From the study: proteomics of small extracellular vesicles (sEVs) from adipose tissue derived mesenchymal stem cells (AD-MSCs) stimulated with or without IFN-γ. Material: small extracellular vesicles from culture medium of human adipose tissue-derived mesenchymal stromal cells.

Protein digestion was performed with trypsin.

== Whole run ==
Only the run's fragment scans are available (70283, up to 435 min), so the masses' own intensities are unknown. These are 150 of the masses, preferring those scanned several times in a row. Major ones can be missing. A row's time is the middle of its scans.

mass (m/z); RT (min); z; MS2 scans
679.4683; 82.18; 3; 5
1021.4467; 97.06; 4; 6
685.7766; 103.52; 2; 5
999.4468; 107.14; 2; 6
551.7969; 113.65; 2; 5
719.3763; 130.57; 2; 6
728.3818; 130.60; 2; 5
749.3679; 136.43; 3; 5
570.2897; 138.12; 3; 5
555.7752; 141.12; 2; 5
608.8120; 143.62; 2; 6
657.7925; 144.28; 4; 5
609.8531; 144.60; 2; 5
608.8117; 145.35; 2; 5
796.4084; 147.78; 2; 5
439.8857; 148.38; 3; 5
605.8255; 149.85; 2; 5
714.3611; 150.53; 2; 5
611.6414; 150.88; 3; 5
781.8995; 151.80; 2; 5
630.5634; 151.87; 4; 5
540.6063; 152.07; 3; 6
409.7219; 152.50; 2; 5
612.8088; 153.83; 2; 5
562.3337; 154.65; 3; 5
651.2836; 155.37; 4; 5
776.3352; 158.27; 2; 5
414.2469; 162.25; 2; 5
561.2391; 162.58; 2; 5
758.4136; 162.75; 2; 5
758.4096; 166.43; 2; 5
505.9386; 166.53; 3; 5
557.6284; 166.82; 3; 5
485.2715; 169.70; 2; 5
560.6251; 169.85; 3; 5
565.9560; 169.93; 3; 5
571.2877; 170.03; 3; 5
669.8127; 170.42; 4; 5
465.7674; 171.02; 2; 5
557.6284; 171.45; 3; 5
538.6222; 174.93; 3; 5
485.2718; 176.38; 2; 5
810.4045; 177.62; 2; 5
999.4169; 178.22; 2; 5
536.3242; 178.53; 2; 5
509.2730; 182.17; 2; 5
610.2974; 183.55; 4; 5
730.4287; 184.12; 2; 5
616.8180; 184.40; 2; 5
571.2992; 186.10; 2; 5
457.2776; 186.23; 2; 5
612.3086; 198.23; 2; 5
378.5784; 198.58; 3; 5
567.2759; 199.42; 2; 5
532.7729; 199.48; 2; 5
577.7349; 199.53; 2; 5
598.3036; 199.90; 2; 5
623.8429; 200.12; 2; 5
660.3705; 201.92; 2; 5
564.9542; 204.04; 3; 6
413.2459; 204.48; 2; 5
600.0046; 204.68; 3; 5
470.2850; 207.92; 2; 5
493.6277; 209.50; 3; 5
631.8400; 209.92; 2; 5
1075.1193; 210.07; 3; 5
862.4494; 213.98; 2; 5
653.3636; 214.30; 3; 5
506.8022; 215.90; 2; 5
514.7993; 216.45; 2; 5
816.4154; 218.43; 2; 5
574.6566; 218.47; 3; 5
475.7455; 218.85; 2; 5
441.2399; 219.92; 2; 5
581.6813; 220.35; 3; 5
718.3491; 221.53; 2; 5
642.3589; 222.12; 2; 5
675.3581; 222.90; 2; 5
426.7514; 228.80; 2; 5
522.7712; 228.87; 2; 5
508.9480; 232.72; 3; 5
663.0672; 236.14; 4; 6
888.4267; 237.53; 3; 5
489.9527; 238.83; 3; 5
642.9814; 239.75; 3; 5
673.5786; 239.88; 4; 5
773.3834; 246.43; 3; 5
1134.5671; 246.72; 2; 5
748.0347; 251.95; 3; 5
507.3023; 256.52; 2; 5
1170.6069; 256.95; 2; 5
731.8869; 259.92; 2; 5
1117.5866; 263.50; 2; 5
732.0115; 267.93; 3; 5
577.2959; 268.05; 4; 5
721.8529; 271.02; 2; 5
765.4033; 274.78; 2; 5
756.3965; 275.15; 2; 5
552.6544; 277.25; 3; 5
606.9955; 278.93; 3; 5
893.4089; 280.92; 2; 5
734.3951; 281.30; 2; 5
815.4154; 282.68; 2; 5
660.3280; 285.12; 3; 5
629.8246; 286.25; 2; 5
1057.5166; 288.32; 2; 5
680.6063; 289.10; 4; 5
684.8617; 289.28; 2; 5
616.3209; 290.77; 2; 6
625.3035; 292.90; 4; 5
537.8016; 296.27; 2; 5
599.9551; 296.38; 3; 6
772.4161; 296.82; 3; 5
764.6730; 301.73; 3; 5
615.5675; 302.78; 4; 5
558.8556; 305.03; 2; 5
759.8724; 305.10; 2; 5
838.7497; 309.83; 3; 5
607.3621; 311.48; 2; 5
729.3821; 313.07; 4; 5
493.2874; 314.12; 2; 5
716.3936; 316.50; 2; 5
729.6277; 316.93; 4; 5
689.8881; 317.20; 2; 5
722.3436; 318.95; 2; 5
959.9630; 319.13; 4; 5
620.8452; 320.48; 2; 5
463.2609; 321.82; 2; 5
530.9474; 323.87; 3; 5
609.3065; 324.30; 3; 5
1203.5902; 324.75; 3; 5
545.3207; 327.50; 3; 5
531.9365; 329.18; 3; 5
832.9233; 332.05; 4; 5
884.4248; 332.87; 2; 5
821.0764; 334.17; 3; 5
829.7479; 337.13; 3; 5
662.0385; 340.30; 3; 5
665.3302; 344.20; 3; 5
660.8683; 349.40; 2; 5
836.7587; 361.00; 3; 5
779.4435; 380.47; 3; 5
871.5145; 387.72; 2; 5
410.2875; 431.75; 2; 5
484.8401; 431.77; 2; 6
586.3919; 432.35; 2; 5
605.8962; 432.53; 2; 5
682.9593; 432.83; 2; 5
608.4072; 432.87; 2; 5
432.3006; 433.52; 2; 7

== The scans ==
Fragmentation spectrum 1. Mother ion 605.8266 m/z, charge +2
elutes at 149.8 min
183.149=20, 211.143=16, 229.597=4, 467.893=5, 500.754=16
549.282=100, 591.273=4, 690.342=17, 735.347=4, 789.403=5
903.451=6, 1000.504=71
Peptide call: LPPNVVEESAR
Confidence: firm
Lower-ranked matches: none
From: Alpha-2-macroglobulin (A2M, Q7SIH1, Bos taurus), a common contaminant
Peak labels:
183.149: a2
211.143: b2
500.754: y9(2+)
549.282: y10(2+)
591.273: y5
690.342: y6
789.403: y7
903.451: y8
1000.504: y9

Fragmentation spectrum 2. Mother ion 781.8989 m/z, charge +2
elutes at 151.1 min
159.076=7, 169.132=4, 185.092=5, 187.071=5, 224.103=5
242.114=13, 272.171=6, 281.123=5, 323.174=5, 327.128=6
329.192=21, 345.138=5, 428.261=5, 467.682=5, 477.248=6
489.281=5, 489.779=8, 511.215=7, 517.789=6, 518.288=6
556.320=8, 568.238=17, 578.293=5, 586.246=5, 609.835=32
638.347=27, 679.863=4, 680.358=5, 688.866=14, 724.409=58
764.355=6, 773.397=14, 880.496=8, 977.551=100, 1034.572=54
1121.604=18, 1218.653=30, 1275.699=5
Peptide call: GETGPSGPVGPAGAVGPR
Confidence: firm
Lower-ranked matches: none
From: Collagen alpha-2(I) chain (COL1A2, P08123)
Peak labels:
159.076: a2
185.092: int(PS)
187.071: b2
224.103: int(GPS-H2O)
242.114: int(GPS)
272.171: y2
327.128: b4-H2O
329.192: y3
345.138: b4
428.261: y4
489.281: y11(2+)
511.215: b6-H2O
517.789: y12(2+)
518.288: y12(2+) 13C
556.320: y6
568.238: b7-H2O
586.246: b7
609.835: y14(2+)
638.347: y15(2+)
679.863: y16-H2O(2+)
680.358: y16-NH3(2+)
688.866: y16(2+)
724.409: y8
764.355: b9-H2O
880.496: y10
977.551: y11
1034.572: y12
1121.604: y13
1218.653: y14

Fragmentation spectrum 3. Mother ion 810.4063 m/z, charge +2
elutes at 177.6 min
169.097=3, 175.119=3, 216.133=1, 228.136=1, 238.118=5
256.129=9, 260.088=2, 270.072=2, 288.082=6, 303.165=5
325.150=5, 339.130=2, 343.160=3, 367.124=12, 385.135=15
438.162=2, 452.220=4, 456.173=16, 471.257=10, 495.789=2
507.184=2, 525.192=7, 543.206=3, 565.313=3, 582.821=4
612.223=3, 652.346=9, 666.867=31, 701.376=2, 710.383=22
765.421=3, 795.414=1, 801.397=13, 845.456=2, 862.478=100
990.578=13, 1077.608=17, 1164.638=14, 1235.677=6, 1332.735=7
Peptide call: (fo)-GDSPASSKPISINYR
Confidence: good
Lower-ranked matches: none
From: Fibronectin (FN1, P02751)
Peak labels:
169.097: int(PA)
175.119: y1
216.133: int(SK)
228.136: int(IN)
238.118: int(SPA-H2O)
256.129: int(SPA)
260.088: a3
270.072: b3-H2O
288.082: b3
303.165: int(SSK)
343.160: int(SPAS)
367.124: b4-H2O
385.135: b4
438.162: b5-H2O
452.220: y3
456.173: b5
471.257: int(PASSK)
495.789: y8(2+)
525.192: b6-H2O
543.206: b6
565.313: y4
582.821: y10(2+)
612.223: b7-H2O
652.346: y5
666.867: y12(2+)
701.376: y13-H2O(2+)
710.383: y13(2+)
765.421: y6
801.397: prec-H2O(2+)
845.456: y7-NH3
862.478: y7
990.578: y8
1077.608: y9
1164.638: y10
1235.677: y11
1332.735: y12

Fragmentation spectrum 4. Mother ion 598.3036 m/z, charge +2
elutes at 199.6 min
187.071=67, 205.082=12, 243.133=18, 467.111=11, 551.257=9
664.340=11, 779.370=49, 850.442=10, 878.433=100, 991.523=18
Peptide call: LGEHNIDVLEG
Confidence: firm
Lower-ranked matches: none
From: Trypsin (P00761, Sus scrofa), a common contaminant
Peak labels:
187.071: y2-H2O
205.082: y2
243.133: int(LE)
551.257: b5
664.340: b6
779.370: b7
850.442: a8
878.433: b8
991.523: b9

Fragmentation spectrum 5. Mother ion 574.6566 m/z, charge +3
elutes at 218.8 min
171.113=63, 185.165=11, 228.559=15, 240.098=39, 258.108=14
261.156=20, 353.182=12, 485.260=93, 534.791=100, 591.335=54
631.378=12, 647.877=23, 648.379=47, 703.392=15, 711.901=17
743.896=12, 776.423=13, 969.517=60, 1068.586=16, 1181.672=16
Peptide call: GLEQLLVGGSHLKENK
Confidence: firm
Lower-ranked matches: none
From: Collagen alpha-1(VI) chain (COL6A1, P12109)
Peak labels:
171.113: b2
240.098: int(EQ-H2O)
258.108: int(EQ)
261.156: y2
485.260: y9(2+)
534.791: y10(2+)
591.335: y11(2+)
631.378: y5
647.877: y12(2+)
703.392: y13-NH3(2+)
711.901: y13(2+)
776.423: y14(2+)
969.517: y9
1068.586: y10
1181.672: y11

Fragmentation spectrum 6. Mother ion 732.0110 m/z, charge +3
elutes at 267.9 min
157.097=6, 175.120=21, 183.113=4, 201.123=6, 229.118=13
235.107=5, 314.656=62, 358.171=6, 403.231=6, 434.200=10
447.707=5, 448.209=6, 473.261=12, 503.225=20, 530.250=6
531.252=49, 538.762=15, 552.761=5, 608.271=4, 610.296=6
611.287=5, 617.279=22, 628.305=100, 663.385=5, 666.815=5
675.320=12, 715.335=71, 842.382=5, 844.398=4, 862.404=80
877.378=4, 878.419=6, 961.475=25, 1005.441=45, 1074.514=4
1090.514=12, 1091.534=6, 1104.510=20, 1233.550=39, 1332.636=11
Peptide call: YGGLHFSDQVEVFSPPGSDR
Confidence: firm
Lower-ranked matches: none
From: Collagen alpha-2(VI) chain (COL6A2, P12110)
Peak labels:
175.120: y1
201.123: int(VE-CO)
229.118: int(VE)
235.107: int(FS)
314.656: y6(2+)
358.171: y7(2+)
434.200: y4
503.225: b9(2+)
531.252: y5
552.761: b10(2+)
608.271: b11-H2O(2+)
610.296: y6-H2O
611.287: y6-NH3
617.279: b11(2+)
628.305: y6
666.815: b12(2+)
675.320: b6
715.335: y7
844.398: y8-H2O
862.404: y8
877.378: b8
961.475: y9
1005.441: b9
1090.514: y10
1104.510: b10
1233.550: b11
1332.636: b12

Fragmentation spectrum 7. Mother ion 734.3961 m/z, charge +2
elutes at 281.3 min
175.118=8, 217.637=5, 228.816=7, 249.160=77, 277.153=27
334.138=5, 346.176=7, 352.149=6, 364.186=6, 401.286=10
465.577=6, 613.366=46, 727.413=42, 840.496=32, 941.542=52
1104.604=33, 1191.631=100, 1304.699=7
Peptide call: YLSYTLNPDLIR
Confidence: firm
Lower-ranked matches: none
From: Aminopeptidase N (ANPEP, P15144)
Peak labels:
175.118: y1
249.160: a2
277.153: b2
334.138: int(SYT-H2O)
346.176: b3-H2O
352.149: int(SYT)
364.186: b3
401.286: y3
613.366: y5
727.413: y6
840.496: y7
941.542: y8
1104.604: y9
1191.631: y10

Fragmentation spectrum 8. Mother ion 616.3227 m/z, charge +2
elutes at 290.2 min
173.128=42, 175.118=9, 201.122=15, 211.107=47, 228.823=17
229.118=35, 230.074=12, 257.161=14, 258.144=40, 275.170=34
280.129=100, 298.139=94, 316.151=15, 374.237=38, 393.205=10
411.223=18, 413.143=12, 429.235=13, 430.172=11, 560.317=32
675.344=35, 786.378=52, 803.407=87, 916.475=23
Peptide call: (fo)-VTSIQDWVQK
Confidence: good
Lower-ranked matches: none
From: Haptoglobin (HP, P00738)
Peak labels:
201.122: a2
211.107: b2-H2O
229.118: b2
257.161: y2-H2O
258.144: y2-NH3
275.170: y2
298.139: b3-H2O
316.151: b3
374.237: y3
393.205: y6-H2O(2+)
411.223: b4-H2O
429.235: b4
430.172: int(QDW)
560.317: y4
675.344: y5
786.378: y6-NH3
803.407: y6
916.475: y7

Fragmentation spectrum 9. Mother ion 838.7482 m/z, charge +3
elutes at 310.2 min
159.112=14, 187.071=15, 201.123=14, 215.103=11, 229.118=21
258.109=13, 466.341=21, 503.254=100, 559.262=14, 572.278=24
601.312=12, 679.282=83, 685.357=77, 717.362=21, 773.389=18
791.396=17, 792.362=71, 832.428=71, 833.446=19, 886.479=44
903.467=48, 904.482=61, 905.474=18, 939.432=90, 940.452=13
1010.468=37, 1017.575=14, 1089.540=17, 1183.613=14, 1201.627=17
Peptide call: EVGTPHGIILDSVDAAFIC(cam)P(ox)GSSR
Confidence: speculative
Lower-ranked matches: none
From: Hemopexin (HPX, P02790), if the peptide is right
Peak labels:
187.071: int(DA)
201.123: a2
215.103: int(VD)
229.118: b2
258.109: int(DAA)
601.312: b12-H2O(2+)
679.282: y6
717.362: b14(2+)
773.389: b8-H2O
791.396: b8
792.362: y7
886.479: b9-H2O
904.482: b9
939.432: y8
1010.468: y9
1017.575: b10
1201.627: b12-H2O

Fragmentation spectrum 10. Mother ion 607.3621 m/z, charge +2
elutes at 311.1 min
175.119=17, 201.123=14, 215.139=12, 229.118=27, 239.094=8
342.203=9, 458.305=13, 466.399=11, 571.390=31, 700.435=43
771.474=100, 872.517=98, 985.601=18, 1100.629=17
Peptide call: LDITAEILAVR
Confidence: firm
Lower-ranked matches: none
From: BPI fold-containing family A member 1 (BPIFA1, Q9NP55)
Peak labels:
175.119: y1
201.123: a2
215.139: int(IT)
229.118: b2
342.203: b3
458.305: y4
571.390: y5
700.435: y6
771.474: y7
872.517: y8
985.601: y9
1100.629: y10

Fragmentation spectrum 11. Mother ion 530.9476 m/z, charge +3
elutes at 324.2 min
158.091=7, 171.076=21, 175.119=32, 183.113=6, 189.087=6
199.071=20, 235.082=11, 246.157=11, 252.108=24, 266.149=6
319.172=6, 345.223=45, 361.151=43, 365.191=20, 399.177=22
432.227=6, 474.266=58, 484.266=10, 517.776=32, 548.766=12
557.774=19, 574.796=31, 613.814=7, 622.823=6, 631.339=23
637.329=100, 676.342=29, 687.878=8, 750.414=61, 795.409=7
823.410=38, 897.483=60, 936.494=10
Peptide call: ESLLNHFLYEVAR
Confidence: firm
Lower-ranked matches: none
From: Afamin (AFM, P43652)
Peak labels:
158.091: y1-NH3
175.119: y1
189.087: a2
199.071: b2-H2O
246.157: y2
252.108: int(NH)
319.172: y5(2+)
345.223: y3
365.191: int(LNH)
399.177: int(NHF)
474.266: y4
517.776: y8(2+)
574.796: y9(2+)
622.823: y10-NH3(2+)
631.339: y10(2+)
637.329: y5
676.342: b6-H2O
687.878: y11(2+)
750.414: y6
823.410: b7-H2O
897.483: y7
936.494: b8-H2O

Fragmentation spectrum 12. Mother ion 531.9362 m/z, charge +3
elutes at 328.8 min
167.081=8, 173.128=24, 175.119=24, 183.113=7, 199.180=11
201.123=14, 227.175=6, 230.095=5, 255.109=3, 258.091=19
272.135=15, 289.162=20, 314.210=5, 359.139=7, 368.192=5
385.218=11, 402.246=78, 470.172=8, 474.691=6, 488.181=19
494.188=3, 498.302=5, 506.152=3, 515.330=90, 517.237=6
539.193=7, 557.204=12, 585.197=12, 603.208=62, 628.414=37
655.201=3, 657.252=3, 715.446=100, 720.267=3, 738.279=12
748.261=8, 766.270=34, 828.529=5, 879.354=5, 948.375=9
Peptide call: PC(cam)TEDYLSLILNR
Confidence: firm
Lower-ranked matches: none
From: Albumin (ALB, P02769, Bos taurus), a common contaminant
Peak labels:
173.128: int(LS-CO)
175.119: y1
183.113: int(LS-H2O)
199.180: int(LI-CO)
201.123: int(LS)
227.175: int(LI)
230.095: a2
258.091: b2
272.135: y2-NH3
289.162: y2
359.139: b3
385.218: y3-NH3
402.246: y3
470.172: b4-H2O
488.181: b4
498.302: y4-NH3
506.152: int(C(cam)TED)
515.330: y4
585.197: b5-H2O
603.208: b5
628.414: y5
715.446: y6
738.279: a6
748.261: b6-H2O
766.270: b6
828.529: y7
879.354: b7
948.375: b8-H2O

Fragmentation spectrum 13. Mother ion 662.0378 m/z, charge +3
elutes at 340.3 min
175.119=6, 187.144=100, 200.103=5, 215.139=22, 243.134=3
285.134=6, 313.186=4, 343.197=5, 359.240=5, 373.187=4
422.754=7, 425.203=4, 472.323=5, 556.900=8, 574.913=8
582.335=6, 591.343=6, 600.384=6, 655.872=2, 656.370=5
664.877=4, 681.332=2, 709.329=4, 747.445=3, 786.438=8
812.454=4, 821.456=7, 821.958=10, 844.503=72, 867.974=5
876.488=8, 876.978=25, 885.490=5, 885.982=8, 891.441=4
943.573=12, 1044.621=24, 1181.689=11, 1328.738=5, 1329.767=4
Peptide call: TLQALEFHTVPFQLLAR
Confidence: firm
Lower-ranked matches: none
From: Galectin-3-binding protein (LGALS3BP, Q08380)
Peak labels:
175.119: y1
187.144: a2
200.103: int(QA)
215.139: b2
243.134: int(LE)
285.134: int(FH)
313.186: int(LQA)
343.197: b3
359.240: y3
373.187: int(PFQ)
422.754: y7(2+)
472.323: y4
582.335: y10-H2O(2+)
591.343: y10(2+)
600.384: y5
655.872: y11-H2O(2+)
664.877: y11(2+)
747.445: y6
812.454: y14-H2O(2+)
821.456: y14(2+)
821.958: y14(2+) 13C
844.503: y7
876.488: y15-H2O(2+)
876.978: y15-NH3(2+)
885.490: y15(2+)
943.573: y8
1044.621: y9
1181.689: y10
1328.738: y11

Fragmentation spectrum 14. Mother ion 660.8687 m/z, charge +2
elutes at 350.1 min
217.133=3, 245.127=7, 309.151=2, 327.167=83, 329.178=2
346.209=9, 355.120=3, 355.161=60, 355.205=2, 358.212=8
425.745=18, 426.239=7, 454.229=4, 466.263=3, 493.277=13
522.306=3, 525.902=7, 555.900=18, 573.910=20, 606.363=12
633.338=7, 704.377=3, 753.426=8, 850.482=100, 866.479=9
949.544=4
Peptide call: QSGVVPFIFQAK
Confidence: firm
Lower-ranked matches: none
From: Collagen alpha-3(VI) chain (COL6A3, P12111)
Peak labels:
245.127: a3
329.178: y3-NH3
346.209: y3
355.161: b4-NH3
358.212: int(PFI)
425.745: y7(2+)
454.229: b5-NH3
493.277: y4
606.363: y5
633.338: int(PFIFQ)
704.377: int(PFIFQA)
753.426: y6
850.482: y7
949.544: y8

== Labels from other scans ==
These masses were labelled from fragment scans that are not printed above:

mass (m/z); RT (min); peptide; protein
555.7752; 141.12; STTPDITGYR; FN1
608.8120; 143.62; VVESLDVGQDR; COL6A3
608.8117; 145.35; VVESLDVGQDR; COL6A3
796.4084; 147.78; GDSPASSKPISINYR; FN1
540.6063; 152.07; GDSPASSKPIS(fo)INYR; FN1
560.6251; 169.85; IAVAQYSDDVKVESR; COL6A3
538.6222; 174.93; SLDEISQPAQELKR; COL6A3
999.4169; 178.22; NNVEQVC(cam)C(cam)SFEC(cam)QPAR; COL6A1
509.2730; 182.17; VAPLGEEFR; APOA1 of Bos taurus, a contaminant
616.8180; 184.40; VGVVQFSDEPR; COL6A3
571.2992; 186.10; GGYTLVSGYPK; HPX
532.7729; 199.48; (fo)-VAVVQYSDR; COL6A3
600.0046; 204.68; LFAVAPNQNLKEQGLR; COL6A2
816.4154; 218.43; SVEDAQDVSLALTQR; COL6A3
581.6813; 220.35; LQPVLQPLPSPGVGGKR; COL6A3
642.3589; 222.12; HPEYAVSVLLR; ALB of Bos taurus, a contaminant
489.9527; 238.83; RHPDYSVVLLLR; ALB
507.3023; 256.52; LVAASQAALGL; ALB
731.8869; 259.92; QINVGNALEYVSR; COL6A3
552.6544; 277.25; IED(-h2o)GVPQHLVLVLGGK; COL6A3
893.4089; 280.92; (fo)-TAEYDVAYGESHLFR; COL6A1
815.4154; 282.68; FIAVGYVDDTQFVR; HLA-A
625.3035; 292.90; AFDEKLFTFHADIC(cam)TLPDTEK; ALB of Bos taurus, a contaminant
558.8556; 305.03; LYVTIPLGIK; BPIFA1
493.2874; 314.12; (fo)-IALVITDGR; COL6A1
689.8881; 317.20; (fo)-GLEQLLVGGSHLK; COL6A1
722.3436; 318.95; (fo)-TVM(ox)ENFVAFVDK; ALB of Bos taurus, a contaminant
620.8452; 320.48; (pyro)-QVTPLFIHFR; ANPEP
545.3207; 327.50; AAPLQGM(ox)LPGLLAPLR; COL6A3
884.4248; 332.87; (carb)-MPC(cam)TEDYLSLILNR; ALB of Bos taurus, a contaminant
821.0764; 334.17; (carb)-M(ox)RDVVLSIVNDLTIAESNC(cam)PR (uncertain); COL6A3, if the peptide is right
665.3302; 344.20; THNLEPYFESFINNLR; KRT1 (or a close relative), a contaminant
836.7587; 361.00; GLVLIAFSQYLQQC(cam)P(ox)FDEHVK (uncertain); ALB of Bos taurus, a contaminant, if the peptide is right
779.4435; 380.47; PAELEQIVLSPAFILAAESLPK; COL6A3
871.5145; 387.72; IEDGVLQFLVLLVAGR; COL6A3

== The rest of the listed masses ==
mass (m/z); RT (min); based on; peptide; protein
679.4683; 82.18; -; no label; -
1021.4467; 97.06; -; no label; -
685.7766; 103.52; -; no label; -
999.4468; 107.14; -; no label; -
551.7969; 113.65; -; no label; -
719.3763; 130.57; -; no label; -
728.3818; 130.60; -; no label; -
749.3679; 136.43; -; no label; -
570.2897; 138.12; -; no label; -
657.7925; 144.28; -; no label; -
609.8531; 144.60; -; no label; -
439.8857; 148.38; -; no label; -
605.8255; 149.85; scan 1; LPPNVVEESAR; A2M of Bos taurus, a contaminant
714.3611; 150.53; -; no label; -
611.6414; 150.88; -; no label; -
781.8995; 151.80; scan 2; GETGPSGPVGPAGAVGPR; COL1A2
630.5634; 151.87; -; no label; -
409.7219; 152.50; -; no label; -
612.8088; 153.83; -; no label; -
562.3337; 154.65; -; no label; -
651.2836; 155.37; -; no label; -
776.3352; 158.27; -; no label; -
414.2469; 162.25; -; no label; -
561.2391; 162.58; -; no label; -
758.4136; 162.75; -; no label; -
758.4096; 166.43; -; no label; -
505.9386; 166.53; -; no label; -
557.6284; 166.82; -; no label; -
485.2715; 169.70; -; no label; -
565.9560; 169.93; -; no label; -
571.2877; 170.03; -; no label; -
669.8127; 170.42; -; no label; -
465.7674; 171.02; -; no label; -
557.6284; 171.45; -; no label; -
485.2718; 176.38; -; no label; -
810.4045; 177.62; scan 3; (fo)-GDSPASSKPISINYR; FN1
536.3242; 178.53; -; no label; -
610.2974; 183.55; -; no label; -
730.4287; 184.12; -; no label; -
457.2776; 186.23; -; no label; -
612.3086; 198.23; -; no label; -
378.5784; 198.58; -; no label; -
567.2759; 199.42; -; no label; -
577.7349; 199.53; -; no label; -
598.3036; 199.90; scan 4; LGEHNIDVLEG; Trypsin (P00761) of Sus scrofa, a contaminant
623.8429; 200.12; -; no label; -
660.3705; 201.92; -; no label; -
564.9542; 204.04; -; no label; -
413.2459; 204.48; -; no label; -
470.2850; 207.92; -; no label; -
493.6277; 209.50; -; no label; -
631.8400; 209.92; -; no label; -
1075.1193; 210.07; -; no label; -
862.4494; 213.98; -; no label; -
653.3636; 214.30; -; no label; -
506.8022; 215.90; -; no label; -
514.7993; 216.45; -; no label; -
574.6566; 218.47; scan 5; GLEQLLVGGSHLKENK; COL6A1
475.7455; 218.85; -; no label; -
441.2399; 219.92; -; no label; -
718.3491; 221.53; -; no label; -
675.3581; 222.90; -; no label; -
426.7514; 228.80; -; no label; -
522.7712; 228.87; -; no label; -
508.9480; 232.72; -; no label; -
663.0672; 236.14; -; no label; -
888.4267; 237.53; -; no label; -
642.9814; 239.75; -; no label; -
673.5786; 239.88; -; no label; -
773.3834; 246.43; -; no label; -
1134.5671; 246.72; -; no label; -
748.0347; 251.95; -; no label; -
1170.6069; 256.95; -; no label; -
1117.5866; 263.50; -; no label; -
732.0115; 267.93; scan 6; YGGLHFSDQVEVFSPPGSDR; COL6A2
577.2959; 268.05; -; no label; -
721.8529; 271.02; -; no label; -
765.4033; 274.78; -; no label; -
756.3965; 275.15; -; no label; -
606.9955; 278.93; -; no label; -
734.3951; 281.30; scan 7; YLSYTLNPDLIR; ANPEP
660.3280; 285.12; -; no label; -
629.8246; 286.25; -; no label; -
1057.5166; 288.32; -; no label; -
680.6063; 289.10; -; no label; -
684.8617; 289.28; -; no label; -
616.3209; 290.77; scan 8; (fo)-VTSIQDWVQK; HP
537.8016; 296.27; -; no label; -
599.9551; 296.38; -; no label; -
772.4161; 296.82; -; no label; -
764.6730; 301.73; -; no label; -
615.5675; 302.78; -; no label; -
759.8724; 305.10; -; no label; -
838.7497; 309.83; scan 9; EVGTPHGIILDSVDAAFIC(cam)P(ox)GSSR (only a guess); HPX, if the peptide is right
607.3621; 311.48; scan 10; LDITAEILAVR; BPIFA1
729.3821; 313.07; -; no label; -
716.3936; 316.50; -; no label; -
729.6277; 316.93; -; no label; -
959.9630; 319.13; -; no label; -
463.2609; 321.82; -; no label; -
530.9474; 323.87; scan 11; ESLLNHFLYEVAR; AFM
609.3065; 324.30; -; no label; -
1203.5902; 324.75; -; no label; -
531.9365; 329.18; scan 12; PC(cam)TEDYLSLILNR; ALB of Bos taurus, a contaminant
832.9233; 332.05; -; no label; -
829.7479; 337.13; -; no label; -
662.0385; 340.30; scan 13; TLQALEFHTVPFQLLAR; LGALS3BP
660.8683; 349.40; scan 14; QSGVVPFIFQAK; COL6A3
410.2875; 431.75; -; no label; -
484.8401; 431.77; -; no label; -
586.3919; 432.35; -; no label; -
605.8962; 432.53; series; likely an ethoxylated polymer, one of a series with steps of C2H4O; -
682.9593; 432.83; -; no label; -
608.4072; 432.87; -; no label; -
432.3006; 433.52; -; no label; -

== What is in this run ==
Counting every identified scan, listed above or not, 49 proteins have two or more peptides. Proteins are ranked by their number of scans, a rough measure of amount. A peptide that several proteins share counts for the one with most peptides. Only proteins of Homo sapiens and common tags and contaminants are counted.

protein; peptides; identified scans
Trypsin (P00761, Sus scrofa), a common contaminant; 33; 1409
Collagen alpha-3(VI) chain (COL6A3, P12111); 155; 1385
Albumin (ALB, P02769, Bos taurus), a common contaminant; 54; 952
Collagen alpha-1(VI) chain (COL6A1, P12109); 31; 323
Fibronectin (FN1, P02751); 52; 302
Collagen alpha-2(VI) chain (COL6A2, P12110); 24; 156
Albumin (ALB, P02768); 24; 149
Keratin, type II cytoskeletal 1 (KRT1, P04264), a common contaminant; 17; 86
Hemopexin (HPX, P02790); 11; 77
Haptoglobin (HP, P00738); 9; 42
Aminopeptidase N (ANPEP, P15144); 15; 36
Alpha-2-macroglobulin (A2M, Q7SIH1, Bos taurus), a common contaminant; 13; 32
Keratin, type I cytoskeletal 10 (KRT10, P13645), a common contaminant; 11; 30
Collagen alpha-2(I) chain (COL1A2, P08123); 10; 23
Apolipoprotein A-I (APOA1, P15497, Bos taurus), a common contaminant; 10; 21
Serotransferrin (TF, P02787); 7; 17
Afamin (AFM, P43652); 8; 16
Actin, cytoplasmic 2 (ACTG1, P63261) (or a close relative); 4; 15
Alpha-1-antiproteinase (SERPINA1, P34955, Bos taurus), a common contaminant; 3; 13
Annexin A2 (ANXA2, P07355); 5; 11
BPI fold-containing family A member 1 (BPIFA1, Q9NP55); 3; 11
Immunoglobulin heavy constant alpha 1 (IGHA1, P01876); 2; 11
Transforming growth factor-beta-induced protein ig-h3 (TGFBI, Q15582); 7; 10
Complement C3 (C3, Q2UVX4, Bos taurus), a common contaminant; 7; 10
Keratin, type I cytoskeletal 9 (KRT9, P35527), a common contaminant; 5; 10
Lactotransferrin (LTF, P02788); 4; 10
Serotransferrin (TF, Q29443, Bos taurus), a common contaminant; 6; 9
BPI fold-containing family B member 1 (BPIFB1, Q8TDL5); 5; 9
Keratin, type II cytoskeletal 2 epidermal (KRT2, P35908), a common contaminant; 4; 9
Vitamin D-binding protein (GC, Q3MHN5, Bos taurus), a common contaminant; 2; 9
Lactadherin (MFGE8, Q08431); 3; 8
Tenascin (TNC, P24821); 6; 7
Collagen alpha-1(I) chain (COL1A1, P02452); 3; 7
Galectin-3-binding protein (LGALS3BP, Q08380); 2; 7
Polymeric immunoglobulin receptor (PIGR, P01833); 4; 6
HLA class I histocompatibility antigen, A alpha chain (HLA-A, P04439); 2; 6
Alpha-2-HS-glycoprotein (AHSG, P02765); 3; 5
Annexin A1 (ANXA1, P04083); 3; 5
Alpha-1B-glycoprotein (A1BG, P04217); 3; 5
Versican core protein (VCAN, P13611); 3; 4
Major vault protein (MVP, Q14764); 2; 4
5'-nucleotidase (NT5E, P21589); 2; 4
Hemoglobin subunit beta (HBB, P02070, Bos taurus), a common contaminant; 2; 4
Elongation factor 1-alpha 1 (EEF1A1, P68104) (or a close relative); 2; 3
Apolipoprotein A-I (APOA1, P02647); 2; 3
Keratin, type II cytoskeletal 6A (KRT6A, P02538) (or a close relative), a common contaminant; 2; 2
Periostin (POSTN, Q15063); 2; 2
Protein S100-A9 (S100A9, P06702); 2; 2
Antithrombin-III (SERPINC1, P41361, Bos taurus), a common contaminant; 2; 2